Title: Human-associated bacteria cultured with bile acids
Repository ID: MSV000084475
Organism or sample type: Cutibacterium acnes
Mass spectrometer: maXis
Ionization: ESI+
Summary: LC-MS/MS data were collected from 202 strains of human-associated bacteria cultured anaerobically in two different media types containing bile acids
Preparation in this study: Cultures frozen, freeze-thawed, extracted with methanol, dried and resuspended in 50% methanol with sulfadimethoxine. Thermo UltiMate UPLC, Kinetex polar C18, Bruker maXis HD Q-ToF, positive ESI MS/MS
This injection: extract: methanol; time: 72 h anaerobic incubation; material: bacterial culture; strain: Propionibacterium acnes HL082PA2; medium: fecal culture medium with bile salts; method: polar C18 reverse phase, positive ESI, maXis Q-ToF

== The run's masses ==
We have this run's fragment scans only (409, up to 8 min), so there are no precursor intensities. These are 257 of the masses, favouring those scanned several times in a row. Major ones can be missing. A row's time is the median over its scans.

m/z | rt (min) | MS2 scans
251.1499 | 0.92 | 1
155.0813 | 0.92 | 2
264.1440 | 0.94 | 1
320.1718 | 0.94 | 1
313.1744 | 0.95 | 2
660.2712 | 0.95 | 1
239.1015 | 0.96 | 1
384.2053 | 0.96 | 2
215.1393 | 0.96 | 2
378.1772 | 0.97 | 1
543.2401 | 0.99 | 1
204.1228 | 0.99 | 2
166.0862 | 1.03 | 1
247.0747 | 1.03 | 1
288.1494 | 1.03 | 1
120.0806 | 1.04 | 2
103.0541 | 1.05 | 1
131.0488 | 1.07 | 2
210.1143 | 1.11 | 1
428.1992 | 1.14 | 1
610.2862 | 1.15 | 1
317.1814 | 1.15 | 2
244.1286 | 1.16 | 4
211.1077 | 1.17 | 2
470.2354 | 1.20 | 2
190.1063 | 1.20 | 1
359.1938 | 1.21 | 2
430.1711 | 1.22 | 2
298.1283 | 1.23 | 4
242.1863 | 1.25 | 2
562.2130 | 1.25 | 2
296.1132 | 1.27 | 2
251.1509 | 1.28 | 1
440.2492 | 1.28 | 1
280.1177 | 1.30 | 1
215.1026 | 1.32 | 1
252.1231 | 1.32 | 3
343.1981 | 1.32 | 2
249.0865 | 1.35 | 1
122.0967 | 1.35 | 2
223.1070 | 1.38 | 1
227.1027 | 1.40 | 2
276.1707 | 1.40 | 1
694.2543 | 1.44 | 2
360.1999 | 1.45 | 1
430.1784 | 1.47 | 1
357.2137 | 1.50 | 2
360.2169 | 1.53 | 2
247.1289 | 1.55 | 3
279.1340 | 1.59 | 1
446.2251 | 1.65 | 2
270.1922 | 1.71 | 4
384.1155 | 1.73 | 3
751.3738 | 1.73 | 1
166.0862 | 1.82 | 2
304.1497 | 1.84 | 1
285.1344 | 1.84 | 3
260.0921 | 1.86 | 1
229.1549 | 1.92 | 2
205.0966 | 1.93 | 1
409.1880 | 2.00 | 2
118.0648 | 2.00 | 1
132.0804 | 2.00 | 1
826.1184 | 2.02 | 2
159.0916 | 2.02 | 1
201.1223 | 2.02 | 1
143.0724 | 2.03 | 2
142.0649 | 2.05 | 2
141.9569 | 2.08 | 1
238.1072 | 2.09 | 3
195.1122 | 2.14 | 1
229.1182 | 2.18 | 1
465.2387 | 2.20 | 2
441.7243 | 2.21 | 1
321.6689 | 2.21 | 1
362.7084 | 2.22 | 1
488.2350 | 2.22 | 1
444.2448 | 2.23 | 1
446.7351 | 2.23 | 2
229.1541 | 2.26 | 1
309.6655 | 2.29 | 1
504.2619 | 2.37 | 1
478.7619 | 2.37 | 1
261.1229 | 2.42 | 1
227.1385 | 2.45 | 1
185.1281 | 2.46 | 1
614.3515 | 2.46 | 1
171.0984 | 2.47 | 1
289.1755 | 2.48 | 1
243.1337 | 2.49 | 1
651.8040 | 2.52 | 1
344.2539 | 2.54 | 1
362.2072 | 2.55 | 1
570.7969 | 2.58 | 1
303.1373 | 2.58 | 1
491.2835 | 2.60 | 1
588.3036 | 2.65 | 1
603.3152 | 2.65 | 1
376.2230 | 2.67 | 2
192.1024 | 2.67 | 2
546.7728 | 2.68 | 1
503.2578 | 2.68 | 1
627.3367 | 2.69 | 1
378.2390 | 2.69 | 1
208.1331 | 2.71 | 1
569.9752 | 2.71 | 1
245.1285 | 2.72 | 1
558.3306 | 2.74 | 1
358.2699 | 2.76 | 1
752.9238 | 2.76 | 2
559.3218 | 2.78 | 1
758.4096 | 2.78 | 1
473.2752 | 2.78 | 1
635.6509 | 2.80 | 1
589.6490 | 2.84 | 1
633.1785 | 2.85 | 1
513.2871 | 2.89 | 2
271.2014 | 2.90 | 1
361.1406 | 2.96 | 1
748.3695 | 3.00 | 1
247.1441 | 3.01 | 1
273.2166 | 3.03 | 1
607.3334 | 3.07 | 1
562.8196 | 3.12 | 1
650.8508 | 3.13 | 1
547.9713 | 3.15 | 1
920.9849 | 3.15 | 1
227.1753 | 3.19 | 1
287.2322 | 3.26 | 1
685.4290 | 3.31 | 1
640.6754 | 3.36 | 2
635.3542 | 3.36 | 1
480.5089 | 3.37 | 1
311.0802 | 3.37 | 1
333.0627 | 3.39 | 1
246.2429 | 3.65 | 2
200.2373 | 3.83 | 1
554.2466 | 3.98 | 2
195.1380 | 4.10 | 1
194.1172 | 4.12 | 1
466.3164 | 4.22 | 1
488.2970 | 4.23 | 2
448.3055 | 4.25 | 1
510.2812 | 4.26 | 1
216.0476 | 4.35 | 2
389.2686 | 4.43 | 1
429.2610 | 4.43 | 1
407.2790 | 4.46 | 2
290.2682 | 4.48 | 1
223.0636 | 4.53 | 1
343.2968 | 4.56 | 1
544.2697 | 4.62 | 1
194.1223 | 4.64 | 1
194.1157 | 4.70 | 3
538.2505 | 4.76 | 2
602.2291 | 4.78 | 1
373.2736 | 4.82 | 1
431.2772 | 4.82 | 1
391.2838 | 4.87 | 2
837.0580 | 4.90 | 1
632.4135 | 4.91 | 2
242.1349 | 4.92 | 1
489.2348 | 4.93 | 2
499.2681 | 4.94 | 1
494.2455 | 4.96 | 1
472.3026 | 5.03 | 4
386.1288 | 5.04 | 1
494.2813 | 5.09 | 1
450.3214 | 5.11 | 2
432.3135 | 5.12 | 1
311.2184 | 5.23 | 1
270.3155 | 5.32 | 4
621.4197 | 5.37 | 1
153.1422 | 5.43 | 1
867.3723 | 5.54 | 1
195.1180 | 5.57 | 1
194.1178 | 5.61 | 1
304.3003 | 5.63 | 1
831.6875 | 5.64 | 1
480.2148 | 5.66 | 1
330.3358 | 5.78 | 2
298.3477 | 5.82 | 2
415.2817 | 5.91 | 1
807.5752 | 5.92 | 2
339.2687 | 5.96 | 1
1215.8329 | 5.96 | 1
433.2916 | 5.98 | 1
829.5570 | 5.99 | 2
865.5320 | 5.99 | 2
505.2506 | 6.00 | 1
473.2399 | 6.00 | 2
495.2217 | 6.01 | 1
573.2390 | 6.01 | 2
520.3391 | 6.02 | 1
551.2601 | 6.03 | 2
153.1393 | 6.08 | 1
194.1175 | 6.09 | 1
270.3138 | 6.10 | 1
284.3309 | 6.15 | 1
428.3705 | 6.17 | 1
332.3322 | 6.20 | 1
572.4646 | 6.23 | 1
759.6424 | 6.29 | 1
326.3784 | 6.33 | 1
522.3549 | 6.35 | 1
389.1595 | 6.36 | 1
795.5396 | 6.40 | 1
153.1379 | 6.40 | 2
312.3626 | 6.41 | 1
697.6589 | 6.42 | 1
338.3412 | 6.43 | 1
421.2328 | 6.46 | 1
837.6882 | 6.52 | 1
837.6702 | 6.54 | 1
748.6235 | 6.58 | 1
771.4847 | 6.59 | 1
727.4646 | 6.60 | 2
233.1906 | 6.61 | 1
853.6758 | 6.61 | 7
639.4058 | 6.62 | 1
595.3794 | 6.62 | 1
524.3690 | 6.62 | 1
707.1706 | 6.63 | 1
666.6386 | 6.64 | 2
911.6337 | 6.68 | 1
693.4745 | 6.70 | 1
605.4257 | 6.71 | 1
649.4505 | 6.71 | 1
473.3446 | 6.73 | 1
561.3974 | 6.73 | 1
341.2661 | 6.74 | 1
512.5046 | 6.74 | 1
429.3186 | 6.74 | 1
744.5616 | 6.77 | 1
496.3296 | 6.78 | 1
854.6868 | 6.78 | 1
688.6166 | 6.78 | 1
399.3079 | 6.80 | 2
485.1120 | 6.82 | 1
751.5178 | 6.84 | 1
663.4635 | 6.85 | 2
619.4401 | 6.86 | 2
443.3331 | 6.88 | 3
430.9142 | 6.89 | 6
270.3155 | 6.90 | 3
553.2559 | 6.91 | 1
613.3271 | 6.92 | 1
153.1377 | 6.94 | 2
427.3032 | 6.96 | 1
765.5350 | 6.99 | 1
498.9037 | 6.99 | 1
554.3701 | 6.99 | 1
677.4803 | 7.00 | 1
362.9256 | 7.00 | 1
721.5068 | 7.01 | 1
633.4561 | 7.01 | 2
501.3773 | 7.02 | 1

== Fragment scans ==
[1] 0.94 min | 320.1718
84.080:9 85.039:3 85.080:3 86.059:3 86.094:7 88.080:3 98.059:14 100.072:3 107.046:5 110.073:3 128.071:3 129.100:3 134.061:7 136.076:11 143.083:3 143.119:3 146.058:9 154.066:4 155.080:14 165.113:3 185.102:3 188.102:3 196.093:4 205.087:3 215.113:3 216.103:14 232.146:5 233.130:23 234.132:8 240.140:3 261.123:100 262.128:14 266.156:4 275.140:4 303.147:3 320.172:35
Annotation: Tentatively N=C(N)NCCCC1NC(=O)C(Cc2ccc(O)cc2)NC1=O or a related isomer (C15H21N5O3, [M+H]+). (p = 0.63).
Annotated peaks:
  84.080 C5H10N+
  98.059 C5H8NO+
  134.061 C8H8NO+ loss of C7H14N4O2
  136.076 C8H10NO+ loss of C7H12N4O2
  155.080 C5H9N5O+•
  233.130 C13H17N2O2+ loss of C2H5N3O
  261.123 C14H17N2O3+ loss of CH5N3
  320.172 C15H22N5O3+ precursor

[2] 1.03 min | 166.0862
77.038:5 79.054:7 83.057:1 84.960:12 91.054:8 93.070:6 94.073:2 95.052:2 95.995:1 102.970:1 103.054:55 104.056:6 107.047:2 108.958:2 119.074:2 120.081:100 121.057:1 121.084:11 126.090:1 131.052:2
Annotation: Phenylalanine, C9H11NO2, [M+H]+, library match (level 2). SMILES NC(Cc1ccccc1)C(=O)O.
Annotated peaks:
  79.054 C6H7+ (piece *c1ccccc1)
  91.054 C7H7+ benzyl/tropylium
  93.070 C7H9+ (piece *Cc1ccccc1)
  103.054 C8H7+ loss of CH5NO2
  120.081 C8H10N+ phenylalanine immonium

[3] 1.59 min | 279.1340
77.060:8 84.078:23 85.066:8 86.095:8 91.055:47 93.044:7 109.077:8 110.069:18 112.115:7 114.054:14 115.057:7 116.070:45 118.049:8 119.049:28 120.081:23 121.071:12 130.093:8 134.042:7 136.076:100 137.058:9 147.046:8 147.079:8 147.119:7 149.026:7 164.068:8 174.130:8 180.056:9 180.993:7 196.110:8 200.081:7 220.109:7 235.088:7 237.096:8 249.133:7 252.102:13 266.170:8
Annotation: Tentatively tyrosyl-proline, NC(Cc1ccc(O)cc1)C(=O)N1CCCC1C(=O)O or a related isomer (C14H18N2O4, [M+H]+). (p = 0.62).
Candidates for C14H18N2O4 [M+H]+, with the chance of each:
  tyrosyl-proline, NC(Cc1ccc(O)cc1)C(=O)N1CCCC1C(=O)O, p=0.23
  not listed, p=0.77
Annotated peaks:
  77.060 C3H9O2+
  85.066 C5H9O+ loss of C9H10N2O3
  86.095 C5H12N+ loss of C9H7NO4
  93.044 C5H5N2+ loss of C9H14O4
  114.054 C5H8NO2+ loss of C9H11NO2
  116.070 C5H10NO2+ loss of C9H9NO2
  118.049 C4H8NO3+ loss of C10H11NO
  119.049 C8H7O+ loss of C6H12N2O3
  120.081 C8H10N+ loss of C6H9NO4
  136.076 C8H10NO+ loss of C6H9NO3

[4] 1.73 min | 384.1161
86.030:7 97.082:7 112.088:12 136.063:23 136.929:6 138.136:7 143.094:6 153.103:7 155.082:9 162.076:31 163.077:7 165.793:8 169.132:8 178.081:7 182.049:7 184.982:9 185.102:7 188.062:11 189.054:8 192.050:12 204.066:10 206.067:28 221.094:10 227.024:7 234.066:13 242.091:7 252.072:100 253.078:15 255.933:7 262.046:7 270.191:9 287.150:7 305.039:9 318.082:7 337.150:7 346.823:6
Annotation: Best structure, with high confidence: S-N6-succinyladenosine, O=C(O)CC(Nc1ncnc2c1ncn2C1OC(CO)C(O)C1O)C(=O)O (C14H17N5O8, [M+H]+). (p = 0.95).
Candidates for C14H17N5O8 [M+H]+, with the chance of each:
  S-N6-succinyladenosine, O=C(O)CC(Nc1ncnc2c1ncn2C1OC(CO)C(O)C1O)C(=O)O, p=0.95
  not listed, p=0.05
Annotated peaks:
  136.063 C7H8N2O+•
  153.103 C8H13N2O+
  189.054 C11H9O3+ loss of C3H9N5O5
  192.050 C6H10NO6+ loss of C8H8N4O2
  204.066 C11H10NO3+ loss of C3H8N4O5
  242.091 C13H12N3O2+ loss of CH6N2O6
  252.072 C9H10N5O4+ (piece *n1cnc2c(NC(CC(=O)O)C(=O)O)ncnc21)
  262.046 C11H8N3O5+ loss of C3H10N2O3
  305.039 C13H9N2O7+
  318.082 C13H12N5O5+

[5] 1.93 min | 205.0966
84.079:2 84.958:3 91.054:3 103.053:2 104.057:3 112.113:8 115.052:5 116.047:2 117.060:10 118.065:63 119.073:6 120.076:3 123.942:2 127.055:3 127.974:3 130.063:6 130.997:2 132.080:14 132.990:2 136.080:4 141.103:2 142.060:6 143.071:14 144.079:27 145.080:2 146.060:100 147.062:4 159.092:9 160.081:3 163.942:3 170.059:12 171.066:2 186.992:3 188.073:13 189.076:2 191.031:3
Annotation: Level 2: Tryptophan | C11H12N2O2 | [M+H]+ | NC(Cc1c[nH]c2ccccc12)C(=O)O.
Annotated peaks:
  91.054 C7H7+ loss of C4H6N2O2
  118.065 C8H8N+ (piece *c1c[nH]c2ccccc12)
  132.080 C9H10N+ (piece *Cc1c[nH]c2ccccc12)
  146.060 C9H8NO+ loss of C2H5NO
  159.092 C10H11N2+ tryptophan immonium
  170.059 C11H8NO+ loss of H2O + NH3

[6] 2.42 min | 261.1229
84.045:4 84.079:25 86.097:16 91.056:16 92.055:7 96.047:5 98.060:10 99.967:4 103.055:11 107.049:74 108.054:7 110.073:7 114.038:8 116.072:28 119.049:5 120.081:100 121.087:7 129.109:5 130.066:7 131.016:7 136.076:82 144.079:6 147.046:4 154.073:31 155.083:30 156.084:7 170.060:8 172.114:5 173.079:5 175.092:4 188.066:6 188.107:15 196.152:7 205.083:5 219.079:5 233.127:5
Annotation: [M+H]+ of C14H16N2O3; probably cyclo(tyrosyl-prolyl), O=C1NC(Cc2ccc(O)cc2)C(=O)N2CCCC12 or a near isomer. (p = 0.84). Class: Carboxylic acids and derivatives.
Annotated peaks:
  84.045 C4H6NO+ loss of C10H11NO2
  86.097 C5H12N+ loss of C9H5NO3
  98.060 C5H8NO+ loss of C9H9NO2
  103.055 C8H7+ loss of C6H10N2O3
  107.049 C7H7O+ loss of C7H10N2O2
  119.049 C8H7O+ loss of C6H10N2O2
  120.081 C8H10N+ loss of C6H7NO3
  136.076 C8H10NO+ loss of C6H7NO2
  170.060 C11H8NO+ loss of C3H9NO2
  188.107 C12H14NO+ loss of C2H3NO2
  233.127 C13H17N2O2+ loss of CO

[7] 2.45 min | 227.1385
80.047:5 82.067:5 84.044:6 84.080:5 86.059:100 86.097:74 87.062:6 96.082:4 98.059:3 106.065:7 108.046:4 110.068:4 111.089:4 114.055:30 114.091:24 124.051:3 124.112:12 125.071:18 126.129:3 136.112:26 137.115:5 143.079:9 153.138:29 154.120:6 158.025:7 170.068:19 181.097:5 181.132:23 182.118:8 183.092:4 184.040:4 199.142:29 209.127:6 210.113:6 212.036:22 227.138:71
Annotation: Formula C11H18N2O3, ion [M+H]+. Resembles cyclo(L-Leu-L-4-Hyp) (CC(C)CC1NC(=O)C2CC(O)CN2C1=O) but not peak for peak; possibly an isomer.
Annotated peaks:
  86.059 C4H8NO+ loss of C7H11NO2
  86.097 C5H12N+ loss of C6H7NO3
  114.055 C5H8NO2+ loss of C6H11NO
  114.091 C6H12NO+ loss of C5H7NO2
  124.112 C8H14N+ loss of C3H5NO3
  136.112 C9H14N+ loss of C2H5NO3
  153.138 C9H17N2+ loss of C2H2O3
  170.068 C7H10N2O3+•
  181.132 C10H17N2O+ loss of CH2O2
  182.118 C10H16NO2+ loss of CH3NO
  210.113 C11H16NO3+ loss of NH3
  227.138 C11H19N2O3+ precursor

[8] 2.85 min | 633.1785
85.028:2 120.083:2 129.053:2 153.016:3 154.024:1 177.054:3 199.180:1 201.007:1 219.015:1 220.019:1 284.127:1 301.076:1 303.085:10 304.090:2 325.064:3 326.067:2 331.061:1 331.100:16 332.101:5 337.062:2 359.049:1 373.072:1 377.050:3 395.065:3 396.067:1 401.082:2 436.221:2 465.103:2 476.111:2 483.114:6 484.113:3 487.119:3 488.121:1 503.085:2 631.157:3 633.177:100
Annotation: [M+Na]+ of C28H34O15; probably Hesperidin, COc1ccc(C2CC(=O)c3c(O)cc(OC4OC(COC5OC(C)C(O)C(O)C5O)C(O)C(O)C4O)cc3O2)cc1O or a near isomer. (p = 0.87).
Candidates for C28H34O15 [M+Na]+, with the chance of each:
  Hesperidin, COc1ccc(C2CC(=O)c3c(O)cc(OC4OC(COC5OC(C)C(O)C(O)C5O)C(O)C(O)C4O)cc3O2)cc1O, p=0.30
  Neohesperidin, COc1ccc(C2CC(=O)c3c(O)cc(OC4OC(CO)C(O)C(O)C4OC4OC(C)C(O)C(O)C4O)cc3O2)cc1O, p=0.10
  COc1cc(C2CC(=O)c3c(O)cc(OC4OC(CO)C(O)C(O)C4OC4OC(C)C(O)C(O)C4O)cc3O2)ccc1O, p=0.04
  not listed, p=0.56
Annotated peaks:
  85.028 C4H5O2+
  129.053 C4H10NaO3+
  153.016 C5H6NaO4+
  177.054 C10H9O3+
  301.076 C9H17O11+
  331.061 C20H11O5+
  331.100 C12H20NaO9+
  373.072 C13H18NaO11+
  377.050 C17H13O10+
  401.082 C18H18NaO9+
  465.103 C21H21O12+ loss of C7H13NaO3
  483.114 C21H23O13+ loss of C7H11NaO2
  487.119 C22H24NaO11+ loss of C6H10O4
  633.177 C28H34NaO15+ precursor

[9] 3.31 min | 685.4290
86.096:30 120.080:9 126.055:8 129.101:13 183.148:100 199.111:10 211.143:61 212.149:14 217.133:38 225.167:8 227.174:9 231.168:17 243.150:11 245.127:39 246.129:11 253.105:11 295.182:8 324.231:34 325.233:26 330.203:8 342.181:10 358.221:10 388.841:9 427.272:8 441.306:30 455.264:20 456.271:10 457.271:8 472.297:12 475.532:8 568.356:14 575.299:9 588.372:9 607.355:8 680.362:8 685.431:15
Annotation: Tentatively CCC(C)C(NC(=O)C(NC(=O)C1CCCN1C(=O)C(Cc1ccccc1)NC(=O)C1CCCN1)C(C)CC)C(=O)NC(C(=O)O)C(C)C or a related isomer (C36H56N6O7, [M+H]+). (p = 0.51).
Candidates for C36H56N6O7 [M+H]+, with the chance of each:
  CCC(C)C(NC(=O)C(NC(=O)C1CCCN1C(=O)C(Cc1ccccc1)NC(=O)C1CCCN1)C(C)CC)C(=O)NC(C(=O)O)C(C)C, p=0.15
  not listed, p=0.85
Annotated peaks:
  86.096 C5H12N+
  120.080 C8H10N+
  126.055 C6H8NO2+
  183.148 C10H19N2O+
  199.111 C14H15O+
  211.143 C11H19N2O2+
  217.133 C13H17N2O+
  225.167 C6H21N6O3+
  243.150 C15H19N2O+
  253.105 C9H13N6O3+
  295.182 C19H23N2O+
  324.231 C22H30NO+
  342.181 C19H24N3O3+
  441.306 C22H41N4O5+
  455.264 C25H35N4O4+
  456.271 C22H38N3O7+
  457.271 C26H37N2O5+
  568.356 C27H48N6O7+•
  588.372 C31H50N5O6+ loss of C5H7NO
  685.431 C36H57N6O7+ precursor

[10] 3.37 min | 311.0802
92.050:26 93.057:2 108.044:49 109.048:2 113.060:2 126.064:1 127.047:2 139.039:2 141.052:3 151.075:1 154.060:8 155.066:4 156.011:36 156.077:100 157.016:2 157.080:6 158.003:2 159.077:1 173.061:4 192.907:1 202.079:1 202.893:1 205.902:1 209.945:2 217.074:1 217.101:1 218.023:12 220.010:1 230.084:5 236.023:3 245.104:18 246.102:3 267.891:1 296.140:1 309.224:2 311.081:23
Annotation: [M+H]+ of C12H14N4O4S, probably Sulfadimethoxine, COc1cc(NS(=O)(=O)c2ccc(N)cc2)nc(OC)n1. (p = 0.78).
Candidates for C12H14N4O4S [M+H]+, with the chance of each:
  Sulfadimethoxine, COc1cc(NS(=O)(=O)c2ccc(N)cc2)nc(OC)n1, p=0.78
  sulphamoprine, COc1cc(OC)nc(NS(=O)(=O)c2ccc(N)cc2)n1, p=0.09
  Sulfadoxine, COc1ncnc(NS(=O)(=O)c2ccc(N)cc2)c1OC, p=0.05
  not listed, p=0.08
Annotated peaks:
  92.050 C6H6N+ (piece *c1ccc(N)cc1)
  108.044 C6H6NO+
  154.060 C6H8N3O2+ (piece *Nc1cc(OC)nc(OC)n1)
  156.011 C6H6NO2S+ (piece *S(=O)(=O)c1ccc(N)cc1)
  156.077 C6H10N3O2+ (piece *Nc1cc(OC)nc(OC)n1)
  218.023 C6H8N3O4S+ (piece *S(=O)(=O)Nc1cc(OC)nc(OC)n1)
  245.104 C12H13N4O2+ loss of H2O2S
  311.081 C12H15N4O4S+ precursor

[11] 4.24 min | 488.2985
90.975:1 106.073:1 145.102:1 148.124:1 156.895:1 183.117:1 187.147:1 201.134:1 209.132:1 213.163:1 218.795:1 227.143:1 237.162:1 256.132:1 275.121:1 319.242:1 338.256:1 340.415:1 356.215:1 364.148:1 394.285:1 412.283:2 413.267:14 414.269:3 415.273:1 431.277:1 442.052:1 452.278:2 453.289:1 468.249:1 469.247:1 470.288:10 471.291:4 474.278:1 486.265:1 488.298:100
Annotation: [M+Na]+ of C26H43NO6; probably glycocholic acid, CC(CCC(=O)NCC(=O)O)C1CCC2C3C(O)CC4CC(O)CCC4(C)C3CC(O)C12C or a near isomer. (p = 0.75). Class: Steroids and steroid derivatives.
Candidates for C26H43NO6 [M+Na]+, with the chance of each:
  glycocholic acid, CC(CCC(=O)NCC(=O)O)C1CCC2C3C(O)CC4CC(O)CCC4(C)C3CC(O)C12C, p=0.36
  CC(CCC(=O)NCC(=O)O)C1CCC2C3CC(O)C4CC(O)CCC4(C)C3CC(O)C12C, p=0.11
  CC(CCC(=O)NCC(=O)O)C1CCC2C3(O)CCC4CC(O)CCC4(C)C3CC(O)C12C, p=0.05
  not listed, p=0.48
Annotated peaks:
  145.102 C11H13+
  183.117 C14H15+
  209.132 C16H17+
  227.143 C16H19O+
  256.132 C16H18NO2+
  319.242 C24H31+
  470.288 C26H41NNaO5+ loss of H2O
  488.298 C26H43NNaO6+ precursor

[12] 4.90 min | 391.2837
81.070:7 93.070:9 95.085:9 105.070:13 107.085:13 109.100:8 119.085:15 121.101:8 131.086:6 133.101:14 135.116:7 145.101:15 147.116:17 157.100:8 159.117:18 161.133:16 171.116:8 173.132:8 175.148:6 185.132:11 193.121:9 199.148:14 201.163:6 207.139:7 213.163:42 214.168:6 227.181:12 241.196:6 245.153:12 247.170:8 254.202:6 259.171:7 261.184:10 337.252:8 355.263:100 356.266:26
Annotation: C24H40O5, seen as [M+H-H2O]+. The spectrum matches cholic acid, CC(CCC(=O)O)C1CCC2C3C(O)CC4CC(O)CCC4(C)C3CC(O)C12C (MSI level 2). The isomer CC(CCC(=O)O)C1CCC2(O)C3C(O)CC4CC(O)CCC4(C)C3CCC12C fits about as well.
Annotated peaks:
  95.085 C7H11+
  105.070 C8H9+
  107.085 C8H11+
  109.100 C8H13+
  119.085 C9H11+
  121.101 C9H13+
  131.086 C10H11+
  133.101 C10H13+
  135.116 C10H15+
  145.101 C11H13+
  147.116 C11H15+
  157.100 C12H13+
  159.117 C12H15+
  161.133 C12H17+
  171.116 C13H15+
  173.132 C13H17+
  175.148 C13H19+
  185.132 C14H17+
  193.121 C12H17O2+ loss of C12H22O2
  199.148 C15H19+ loss of C9H20O4
  201.163 C15H21+ loss of C9H18O4
  213.163 C16H21+ loss of C8H18O4
  241.196 C18H25+ loss of C6H14O4
  245.153 C16H21O2+ loss of C8H18O2
  247.170 C16H23O2+ loss of C8H16O2
  261.184 C17H25O2+ loss of C7H14O2
  337.252 C24H33O+ loss of 3 H2O
  355.263 C24H35O2+ loss of 2 H2O

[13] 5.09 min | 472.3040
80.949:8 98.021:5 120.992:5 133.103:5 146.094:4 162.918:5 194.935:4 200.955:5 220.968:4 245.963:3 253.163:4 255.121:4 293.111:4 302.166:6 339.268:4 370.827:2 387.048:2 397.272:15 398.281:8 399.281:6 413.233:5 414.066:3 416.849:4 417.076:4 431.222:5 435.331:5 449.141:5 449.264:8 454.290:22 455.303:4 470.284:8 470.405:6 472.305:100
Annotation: [M+Na]+ of C26H43NO5; probably glycodeoxycholic acid, CC(CCC(=O)NCC(=O)O)C1CCC2C3CCC4CC(O)CCC4(C)C3CC(O)C12C or a near isomer.

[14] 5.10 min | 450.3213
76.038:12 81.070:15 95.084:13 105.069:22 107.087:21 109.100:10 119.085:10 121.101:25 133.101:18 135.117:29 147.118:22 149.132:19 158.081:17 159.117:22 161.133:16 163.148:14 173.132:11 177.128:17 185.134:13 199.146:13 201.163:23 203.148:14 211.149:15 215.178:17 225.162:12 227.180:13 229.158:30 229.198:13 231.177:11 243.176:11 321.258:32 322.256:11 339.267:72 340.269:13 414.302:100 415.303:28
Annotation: Appears at about the same time as scan 13, and the two masses fit one molecule, C26H43NO5, as [M+Na]+ there and [M+H]+ here. From this scan alone: Neutral formula C26H43NO5 ([M+H]+); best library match Glycoursodeoxycholic acid, SMILES CC(CCC(=O)NCC(=O)O)C1CCC2C3C(O)CC4CC(O)CCC4(C)C3CCC12C. The spectrum does not separate it from glycodeoxycholic acid (CC(CCC(=O)NCC(=O)O)C1CCC2C3CCC4CC(O)CCC4(C)C3CC(O)C12C).
Annotated peaks:
  81.070 C6H9+
  105.069 C8H9+
  119.085 C9H11+
  121.101 C9H13+
  133.101 C10H13+
  135.117 C10H15+
  149.132 C11H17+
  158.081 C7H12NO3+
  159.117 C12H15+
  161.133 C12H17+
  163.148 C12H19+
  177.128 C12H17O+
  201.163 C15H21+
  211.149 C16H19+
  227.180 C17H23+
  229.158 C16H21O+
  321.258 C24H33+
  339.267 C24H35O+
  414.302 C26H40NO3+ loss of 2 H2O

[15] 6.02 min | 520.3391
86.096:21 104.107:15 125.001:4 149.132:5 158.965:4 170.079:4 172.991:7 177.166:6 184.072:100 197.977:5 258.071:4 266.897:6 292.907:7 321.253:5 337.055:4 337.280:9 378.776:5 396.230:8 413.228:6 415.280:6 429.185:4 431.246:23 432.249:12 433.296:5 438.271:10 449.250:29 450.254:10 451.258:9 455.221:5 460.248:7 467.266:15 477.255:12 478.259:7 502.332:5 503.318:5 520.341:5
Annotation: [M+H]+ of LPC 18:2, C26H50NO7P (rule-based lipid annotation). Double-bond position and branching are not determined.
Annotated peaks:
  86.096 C5H12N+
  104.107 C5H14NO+
  149.132 C11H17+
  184.072 C5H15NO4P+
  415.280 C19H44O7P+ loss of C7H7N
  432.249 C21H39NO6P+ loss of C5H12O
  520.341 C26H51NO7P+ precursor

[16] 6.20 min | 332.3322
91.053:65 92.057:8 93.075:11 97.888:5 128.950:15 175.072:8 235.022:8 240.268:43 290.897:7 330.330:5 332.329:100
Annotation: Tentatively Benzyl-dimethyl-tetradecylammonium, CCCCCCCCCCCCCC[N+](C)(C)Cc1ccccc1 or a related isomer (C23H42N, [M]+).

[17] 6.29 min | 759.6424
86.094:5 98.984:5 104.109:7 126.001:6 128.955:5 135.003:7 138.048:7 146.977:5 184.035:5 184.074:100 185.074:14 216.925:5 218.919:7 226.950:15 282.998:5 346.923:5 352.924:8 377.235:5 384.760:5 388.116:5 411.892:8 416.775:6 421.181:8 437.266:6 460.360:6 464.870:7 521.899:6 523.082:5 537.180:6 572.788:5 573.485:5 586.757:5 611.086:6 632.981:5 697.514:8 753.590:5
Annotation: A weak lead: SM 38:1;O2, C43H87N2O6P, [M+H]+. A better scan would help confirm this. (p = 0.67).
Annotated peaks:
  98.984 H4O4P+
  184.074 C5H15NO4P+

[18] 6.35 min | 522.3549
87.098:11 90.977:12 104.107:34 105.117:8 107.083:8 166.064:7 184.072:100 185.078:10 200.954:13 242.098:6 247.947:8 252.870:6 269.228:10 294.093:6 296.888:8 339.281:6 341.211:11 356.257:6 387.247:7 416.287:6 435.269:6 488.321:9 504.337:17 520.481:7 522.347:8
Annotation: Lipid: LPC 18:1 (C26H52NO7P, [M+H]+). The chain is known only by its carbons and double bonds.
Annotated peaks:
  104.107 C5H14NO+
  184.072 C5H15NO4P+
  269.228 C20H29+

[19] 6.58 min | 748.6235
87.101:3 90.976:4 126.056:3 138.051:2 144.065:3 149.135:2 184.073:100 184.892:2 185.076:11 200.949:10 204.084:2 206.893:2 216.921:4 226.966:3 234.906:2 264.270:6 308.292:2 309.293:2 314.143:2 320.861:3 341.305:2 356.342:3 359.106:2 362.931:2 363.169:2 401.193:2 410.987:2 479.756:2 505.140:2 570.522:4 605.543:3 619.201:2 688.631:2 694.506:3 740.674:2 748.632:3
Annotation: Level 3: PC O-34:0 | C42H86NO7P | [M+H]+.
Annotated peaks:
  184.073 C5H15NO4P+
  264.270 C18H34N+

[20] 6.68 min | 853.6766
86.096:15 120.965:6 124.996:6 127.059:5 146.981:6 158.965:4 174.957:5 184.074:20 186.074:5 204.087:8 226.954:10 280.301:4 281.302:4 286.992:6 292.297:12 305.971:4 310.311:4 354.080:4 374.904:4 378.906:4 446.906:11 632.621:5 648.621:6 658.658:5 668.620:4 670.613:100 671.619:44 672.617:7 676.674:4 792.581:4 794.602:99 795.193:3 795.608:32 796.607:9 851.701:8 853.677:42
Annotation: [M+Na]+ of SM 42:1;O3, C47H95N2O7P. (p = 0.91).
Annotated peaks:
  86.096 C5H12N+
  124.996 C2H2N2NaO3+
  186.074 C6H13NNaO4+
  280.301 C19H38N+
  292.297 C18H39NNa+
  794.602 C44H86NNaO7P+ loss of C3H9N
  853.677 C47H95N2NaO7P+ precursor

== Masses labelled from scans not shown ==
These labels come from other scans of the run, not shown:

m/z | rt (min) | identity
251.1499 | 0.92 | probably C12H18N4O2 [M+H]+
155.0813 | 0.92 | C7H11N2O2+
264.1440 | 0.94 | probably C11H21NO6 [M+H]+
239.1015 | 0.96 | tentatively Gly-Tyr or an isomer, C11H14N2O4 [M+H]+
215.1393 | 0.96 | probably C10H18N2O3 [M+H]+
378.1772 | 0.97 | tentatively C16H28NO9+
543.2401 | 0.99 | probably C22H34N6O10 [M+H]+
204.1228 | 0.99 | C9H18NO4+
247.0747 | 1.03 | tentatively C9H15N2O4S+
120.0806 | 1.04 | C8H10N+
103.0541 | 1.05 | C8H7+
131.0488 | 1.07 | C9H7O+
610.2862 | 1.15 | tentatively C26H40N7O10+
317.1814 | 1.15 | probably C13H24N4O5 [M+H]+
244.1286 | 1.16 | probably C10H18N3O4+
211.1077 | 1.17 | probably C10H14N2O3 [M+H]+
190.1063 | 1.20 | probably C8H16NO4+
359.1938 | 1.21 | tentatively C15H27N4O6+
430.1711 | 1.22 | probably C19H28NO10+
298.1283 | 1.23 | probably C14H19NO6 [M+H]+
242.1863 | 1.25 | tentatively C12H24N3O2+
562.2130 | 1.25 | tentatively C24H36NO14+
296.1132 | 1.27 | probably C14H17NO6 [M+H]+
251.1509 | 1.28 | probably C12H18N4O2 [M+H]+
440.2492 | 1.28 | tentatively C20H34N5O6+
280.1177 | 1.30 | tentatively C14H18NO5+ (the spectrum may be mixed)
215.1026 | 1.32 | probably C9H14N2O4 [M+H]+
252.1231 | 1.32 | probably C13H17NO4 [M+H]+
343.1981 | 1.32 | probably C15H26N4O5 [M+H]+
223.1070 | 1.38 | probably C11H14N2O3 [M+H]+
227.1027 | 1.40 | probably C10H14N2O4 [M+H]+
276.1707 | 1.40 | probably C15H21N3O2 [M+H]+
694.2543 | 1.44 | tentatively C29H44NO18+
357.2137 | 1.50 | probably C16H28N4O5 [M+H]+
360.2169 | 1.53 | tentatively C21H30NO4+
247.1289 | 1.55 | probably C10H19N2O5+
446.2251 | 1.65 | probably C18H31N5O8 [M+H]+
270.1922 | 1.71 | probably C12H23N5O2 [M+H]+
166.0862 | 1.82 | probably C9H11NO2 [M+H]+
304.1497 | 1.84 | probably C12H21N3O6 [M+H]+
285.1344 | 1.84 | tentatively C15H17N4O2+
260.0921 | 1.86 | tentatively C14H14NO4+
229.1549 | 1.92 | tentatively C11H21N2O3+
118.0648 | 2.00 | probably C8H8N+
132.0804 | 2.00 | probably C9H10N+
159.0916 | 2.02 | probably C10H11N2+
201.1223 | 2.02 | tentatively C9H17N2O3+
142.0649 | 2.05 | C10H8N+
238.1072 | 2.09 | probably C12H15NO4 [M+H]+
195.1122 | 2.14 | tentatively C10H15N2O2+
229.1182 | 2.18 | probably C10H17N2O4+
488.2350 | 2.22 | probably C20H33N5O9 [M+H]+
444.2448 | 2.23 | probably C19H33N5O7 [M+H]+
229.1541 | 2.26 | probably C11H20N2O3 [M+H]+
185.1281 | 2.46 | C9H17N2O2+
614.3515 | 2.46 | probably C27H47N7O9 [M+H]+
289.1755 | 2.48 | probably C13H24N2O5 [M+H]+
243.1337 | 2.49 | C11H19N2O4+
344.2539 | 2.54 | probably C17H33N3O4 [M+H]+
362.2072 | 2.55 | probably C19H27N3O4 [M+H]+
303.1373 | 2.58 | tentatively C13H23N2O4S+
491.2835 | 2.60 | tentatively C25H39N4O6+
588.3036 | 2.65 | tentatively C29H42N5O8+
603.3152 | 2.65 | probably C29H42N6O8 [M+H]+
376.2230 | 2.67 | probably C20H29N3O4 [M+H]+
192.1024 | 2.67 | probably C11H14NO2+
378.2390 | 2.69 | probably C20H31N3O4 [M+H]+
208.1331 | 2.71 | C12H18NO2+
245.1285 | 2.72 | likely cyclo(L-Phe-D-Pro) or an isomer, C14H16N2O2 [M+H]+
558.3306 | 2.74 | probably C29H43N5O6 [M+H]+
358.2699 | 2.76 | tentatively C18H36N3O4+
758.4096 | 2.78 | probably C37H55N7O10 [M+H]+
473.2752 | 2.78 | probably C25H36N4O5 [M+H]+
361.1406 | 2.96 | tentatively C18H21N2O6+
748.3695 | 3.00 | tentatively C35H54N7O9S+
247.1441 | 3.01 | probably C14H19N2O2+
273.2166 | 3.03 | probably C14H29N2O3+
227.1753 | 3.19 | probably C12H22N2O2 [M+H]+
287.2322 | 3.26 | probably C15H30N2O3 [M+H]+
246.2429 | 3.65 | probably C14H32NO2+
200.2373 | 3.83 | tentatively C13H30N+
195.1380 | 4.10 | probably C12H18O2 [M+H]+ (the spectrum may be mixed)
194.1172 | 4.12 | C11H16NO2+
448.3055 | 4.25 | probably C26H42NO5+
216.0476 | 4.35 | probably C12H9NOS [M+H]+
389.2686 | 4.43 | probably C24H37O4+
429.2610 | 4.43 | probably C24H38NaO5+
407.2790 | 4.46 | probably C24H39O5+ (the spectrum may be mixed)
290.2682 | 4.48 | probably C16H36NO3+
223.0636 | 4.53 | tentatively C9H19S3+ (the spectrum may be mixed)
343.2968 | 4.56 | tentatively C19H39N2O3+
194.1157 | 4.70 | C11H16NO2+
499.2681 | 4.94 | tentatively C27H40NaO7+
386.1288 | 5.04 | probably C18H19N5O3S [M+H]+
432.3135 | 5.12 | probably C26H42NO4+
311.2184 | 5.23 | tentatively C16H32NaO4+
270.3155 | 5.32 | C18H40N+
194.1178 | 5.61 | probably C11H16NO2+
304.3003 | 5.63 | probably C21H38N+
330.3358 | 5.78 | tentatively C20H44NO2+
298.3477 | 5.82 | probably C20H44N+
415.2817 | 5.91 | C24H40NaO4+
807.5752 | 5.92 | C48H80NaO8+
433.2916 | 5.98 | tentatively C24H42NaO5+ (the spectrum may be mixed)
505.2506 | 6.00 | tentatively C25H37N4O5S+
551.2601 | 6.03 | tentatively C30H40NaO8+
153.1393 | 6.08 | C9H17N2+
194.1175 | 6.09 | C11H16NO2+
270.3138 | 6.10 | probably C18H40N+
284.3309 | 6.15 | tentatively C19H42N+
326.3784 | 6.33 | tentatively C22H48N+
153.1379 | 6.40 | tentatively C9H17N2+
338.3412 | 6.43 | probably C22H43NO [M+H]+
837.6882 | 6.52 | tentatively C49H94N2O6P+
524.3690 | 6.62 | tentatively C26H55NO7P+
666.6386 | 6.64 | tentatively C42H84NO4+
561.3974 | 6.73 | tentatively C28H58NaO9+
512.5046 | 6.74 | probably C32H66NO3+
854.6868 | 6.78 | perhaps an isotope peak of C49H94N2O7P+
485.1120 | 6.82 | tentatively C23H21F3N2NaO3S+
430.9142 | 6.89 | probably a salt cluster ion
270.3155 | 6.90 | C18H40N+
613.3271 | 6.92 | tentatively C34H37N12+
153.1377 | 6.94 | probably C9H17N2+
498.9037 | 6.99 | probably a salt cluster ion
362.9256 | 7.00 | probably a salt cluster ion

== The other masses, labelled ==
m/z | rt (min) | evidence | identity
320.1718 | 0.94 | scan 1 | tentatively N=C(N)NCCCC1NC(=O)C(Cc2ccc(O)cc2)NC1=O or an isomer, C15H21N5O3 [M+H]+
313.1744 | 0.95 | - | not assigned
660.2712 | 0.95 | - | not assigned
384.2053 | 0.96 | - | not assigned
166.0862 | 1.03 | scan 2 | putatively Phenylalanine, C9H11NO2 [M+H]+
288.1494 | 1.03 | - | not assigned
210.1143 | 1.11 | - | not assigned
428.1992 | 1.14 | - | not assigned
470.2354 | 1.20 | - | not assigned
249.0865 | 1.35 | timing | probably [M+Na]+ of the molecule that gives 227.1027 (C10H14N2O4)
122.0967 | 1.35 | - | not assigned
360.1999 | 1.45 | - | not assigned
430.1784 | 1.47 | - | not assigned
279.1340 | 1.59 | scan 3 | tentatively tyrosyl-proline or an isomer, C14H18N2O4 [M+H]+
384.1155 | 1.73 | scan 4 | S-N6-succinyladenosine, C14H17N5O8 [M+H]+
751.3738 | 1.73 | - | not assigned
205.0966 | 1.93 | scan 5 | putatively Tryptophan, C11H12N2O2 [M+H]+
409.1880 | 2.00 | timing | probably [2M+H]+ of the molecule that gives 205.0966 (putatively Tryptophan)
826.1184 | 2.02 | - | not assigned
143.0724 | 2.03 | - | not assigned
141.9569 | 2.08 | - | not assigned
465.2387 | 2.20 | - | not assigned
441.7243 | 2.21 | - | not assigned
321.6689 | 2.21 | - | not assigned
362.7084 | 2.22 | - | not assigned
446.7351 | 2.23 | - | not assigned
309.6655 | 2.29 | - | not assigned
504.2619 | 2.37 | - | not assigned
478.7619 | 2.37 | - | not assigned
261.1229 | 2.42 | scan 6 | likely cyclo(tyrosyl-prolyl) or an isomer, C14H16N2O3 [M+H]+
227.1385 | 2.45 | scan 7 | tentatively cyclo(L-Leu-L-4-Hyp) or an isomer, C11H18N2O3 [M+H]+
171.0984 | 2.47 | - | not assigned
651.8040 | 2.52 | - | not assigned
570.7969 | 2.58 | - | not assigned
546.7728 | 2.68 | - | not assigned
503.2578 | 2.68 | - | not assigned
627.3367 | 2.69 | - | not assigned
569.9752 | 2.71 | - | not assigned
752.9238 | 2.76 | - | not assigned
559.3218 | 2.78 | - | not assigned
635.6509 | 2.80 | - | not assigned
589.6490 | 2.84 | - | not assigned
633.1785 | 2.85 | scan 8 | likely Hesperidin or an isomer, C28H34O15 [M+Na]+
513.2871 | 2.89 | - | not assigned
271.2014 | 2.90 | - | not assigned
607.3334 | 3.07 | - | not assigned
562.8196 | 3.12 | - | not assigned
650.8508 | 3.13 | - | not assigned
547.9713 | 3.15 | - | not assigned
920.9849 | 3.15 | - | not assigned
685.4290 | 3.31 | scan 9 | tentatively CCC(C)C(NC(=O)C(NC(=O)C1CCCN1C(=O)C(Cc1ccccc1)NC(=O)C1CCCN1)C(C)CC)C(=O)NC(C(=O)O)C(C)C or an isomer, C36H56N6O7 [M+H]+
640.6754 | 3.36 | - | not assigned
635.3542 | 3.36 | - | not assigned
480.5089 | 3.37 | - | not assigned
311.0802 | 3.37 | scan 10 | likely Sulfadimethoxine, C12H14N4O4S [M+H]+, often an added standard
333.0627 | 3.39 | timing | probably [M+Na]+ of the molecule that gives 311.0802 (likely Sulfadimethoxine), often an added standard
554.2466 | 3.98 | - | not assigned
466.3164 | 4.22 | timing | probably [M+H]+ of the molecule that gives 488.2970 (likely glycocholic acid or an isomer)
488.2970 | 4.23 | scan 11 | likely glycocholic acid or an isomer, C26H43NO6 [M+Na]+
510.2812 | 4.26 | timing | probably [M+2Na-H]+ of the molecule that gives 488.2970 (likely glycocholic acid or an isomer)
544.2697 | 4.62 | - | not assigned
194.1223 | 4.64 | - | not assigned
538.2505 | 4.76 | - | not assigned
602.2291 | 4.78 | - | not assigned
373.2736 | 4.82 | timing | probably [M+H-2H2O]+ of the molecule that gives 391.2838 (putatively cholic acid or an isomer)
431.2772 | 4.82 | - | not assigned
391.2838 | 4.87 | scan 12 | putatively cholic acid or an isomer, C24H40O5 [M+H-H2O]+
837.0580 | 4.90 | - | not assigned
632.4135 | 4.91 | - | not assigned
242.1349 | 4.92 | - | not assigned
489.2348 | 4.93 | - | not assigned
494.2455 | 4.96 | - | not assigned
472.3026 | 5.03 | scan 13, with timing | likely glycodeoxycholic acid or an isomer, C26H43NO5 [M+Na]+, though it may just be [M+Na]+ of the molecule that gives 450.3214 (putatively Glycoursodeoxycholic acid or an isomer)
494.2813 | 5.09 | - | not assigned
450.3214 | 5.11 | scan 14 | putatively Glycoursodeoxycholic acid or an isomer, C26H43NO5 [M+H]+
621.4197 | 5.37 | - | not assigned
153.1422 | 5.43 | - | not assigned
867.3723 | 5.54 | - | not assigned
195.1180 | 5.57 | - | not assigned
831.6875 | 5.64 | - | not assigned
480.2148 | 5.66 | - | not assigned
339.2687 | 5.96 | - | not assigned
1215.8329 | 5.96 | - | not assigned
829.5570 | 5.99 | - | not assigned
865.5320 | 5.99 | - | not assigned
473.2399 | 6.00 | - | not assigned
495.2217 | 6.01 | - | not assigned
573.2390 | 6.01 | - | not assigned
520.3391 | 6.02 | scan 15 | LPC 18:2, C26H50NO7P [M+H]+
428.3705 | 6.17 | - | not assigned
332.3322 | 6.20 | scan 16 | tentatively Benzyl-dimethyl-tetradecylammonium or an isomer, C23H42N [M]+, usually a lab contaminant
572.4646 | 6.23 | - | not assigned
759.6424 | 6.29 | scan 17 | tentatively SM 38:1;O2, C43H87N2O6P [M+H]+
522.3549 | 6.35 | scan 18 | LPC 18:1, C26H52NO7P [M+H]+
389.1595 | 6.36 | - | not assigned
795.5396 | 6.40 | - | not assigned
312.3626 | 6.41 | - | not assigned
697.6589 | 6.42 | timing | probably [2M+Na]+ of the molecule that gives 338.3412 (C22H43NO)
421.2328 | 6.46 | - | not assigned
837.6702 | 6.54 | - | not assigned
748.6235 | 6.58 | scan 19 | PC O-34:0, C42H86NO7P [M+H]+
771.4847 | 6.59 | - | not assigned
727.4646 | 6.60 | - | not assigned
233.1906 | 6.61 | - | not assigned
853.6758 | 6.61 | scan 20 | SM 42:1;O3, C47H95N2O7P [M+Na]+
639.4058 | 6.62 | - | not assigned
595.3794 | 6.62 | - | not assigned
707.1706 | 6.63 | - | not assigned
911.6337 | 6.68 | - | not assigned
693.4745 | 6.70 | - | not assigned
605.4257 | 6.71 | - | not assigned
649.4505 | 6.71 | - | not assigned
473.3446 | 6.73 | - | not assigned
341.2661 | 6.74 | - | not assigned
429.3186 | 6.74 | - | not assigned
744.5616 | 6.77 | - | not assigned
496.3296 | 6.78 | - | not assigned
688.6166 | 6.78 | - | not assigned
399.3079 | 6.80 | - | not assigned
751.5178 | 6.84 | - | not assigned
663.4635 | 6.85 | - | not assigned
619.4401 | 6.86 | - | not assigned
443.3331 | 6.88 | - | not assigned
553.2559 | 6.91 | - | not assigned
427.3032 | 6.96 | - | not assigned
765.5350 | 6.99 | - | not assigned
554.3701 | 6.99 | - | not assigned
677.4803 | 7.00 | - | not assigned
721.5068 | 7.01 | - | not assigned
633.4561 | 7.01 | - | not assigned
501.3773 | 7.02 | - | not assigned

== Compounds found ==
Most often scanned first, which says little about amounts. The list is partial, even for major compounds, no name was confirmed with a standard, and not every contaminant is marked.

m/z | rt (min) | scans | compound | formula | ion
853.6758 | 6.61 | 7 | SM 42:1;O3 | C47H95N2O7P | [M+Na]+
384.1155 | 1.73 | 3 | S-N6-succinyladenosine | C14H17N5O8 | [M+H]+
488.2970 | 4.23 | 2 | likely glycocholic acid or an isomer | C26H43NO6 | [M+Na]+
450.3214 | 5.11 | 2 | putatively Glycoursodeoxycholic acid or an isomer | C26H43NO5 | [M+H]+
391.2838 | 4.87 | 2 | putatively cholic acid or an isomer | C24H40O5 | [M+H-H2O]+
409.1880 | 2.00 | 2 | putatively Tryptophan | C11H12N2O2 | probably [2M+H]+
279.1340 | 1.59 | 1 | tentatively tyrosyl-proline or an isomer | C14H18N2O4 | [M+H]+
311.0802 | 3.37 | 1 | likely Sulfadimethoxine, often an added standard | C12H14N4O4S | [M+H]+
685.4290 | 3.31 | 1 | tentatively CCC(C)C(NC(=O)C(NC(=O)C1CCCN1C(=O)C(Cc1ccccc1)NC(=O)C1CCCN1)C(C)CC)C(=O)NC(C(=O)O)C(C)C or an isomer | C36H56N6O7 | [M+H]+
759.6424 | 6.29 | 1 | tentatively SM 38:1;O2 | C43H87N2O6P | [M+H]+
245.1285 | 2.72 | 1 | likely cyclo(L-Phe-D-Pro) or an isomer | C14H16N2O2 | [M+H]+
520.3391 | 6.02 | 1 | LPC 18:2 | C26H50NO7P | [M+H]+
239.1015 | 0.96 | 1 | tentatively Gly-Tyr or an isomer | C11H14N2O4 | [M+H]+
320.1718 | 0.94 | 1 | tentatively N=C(N)NCCCC1NC(=O)C(Cc2ccc(O)cc2)NC1=O or an isomer | C15H21N5O3 | [M+H]+
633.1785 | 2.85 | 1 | likely Hesperidin or an isomer | C28H34O15 | [M+Na]+
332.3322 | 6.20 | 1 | tentatively Benzyl-dimethyl-tetradecylammonium or an isomer, usually a lab contaminant | C23H42N | [M]+
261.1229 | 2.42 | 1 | likely cyclo(tyrosyl-prolyl) or an isomer | C14H16N2O3 | [M+H]+
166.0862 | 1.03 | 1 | putatively Phenylalanine | C9H11NO2 | [M+H]+
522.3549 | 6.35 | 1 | LPC 18:1 | C26H52NO7P | [M+H]+
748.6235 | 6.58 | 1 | PC O-34:0 | C42H86NO7P | [M+H]+
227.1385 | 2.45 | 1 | tentatively cyclo(L-Leu-L-4-Hyp) or an isomer | C11H18N2O3 | [M+H]+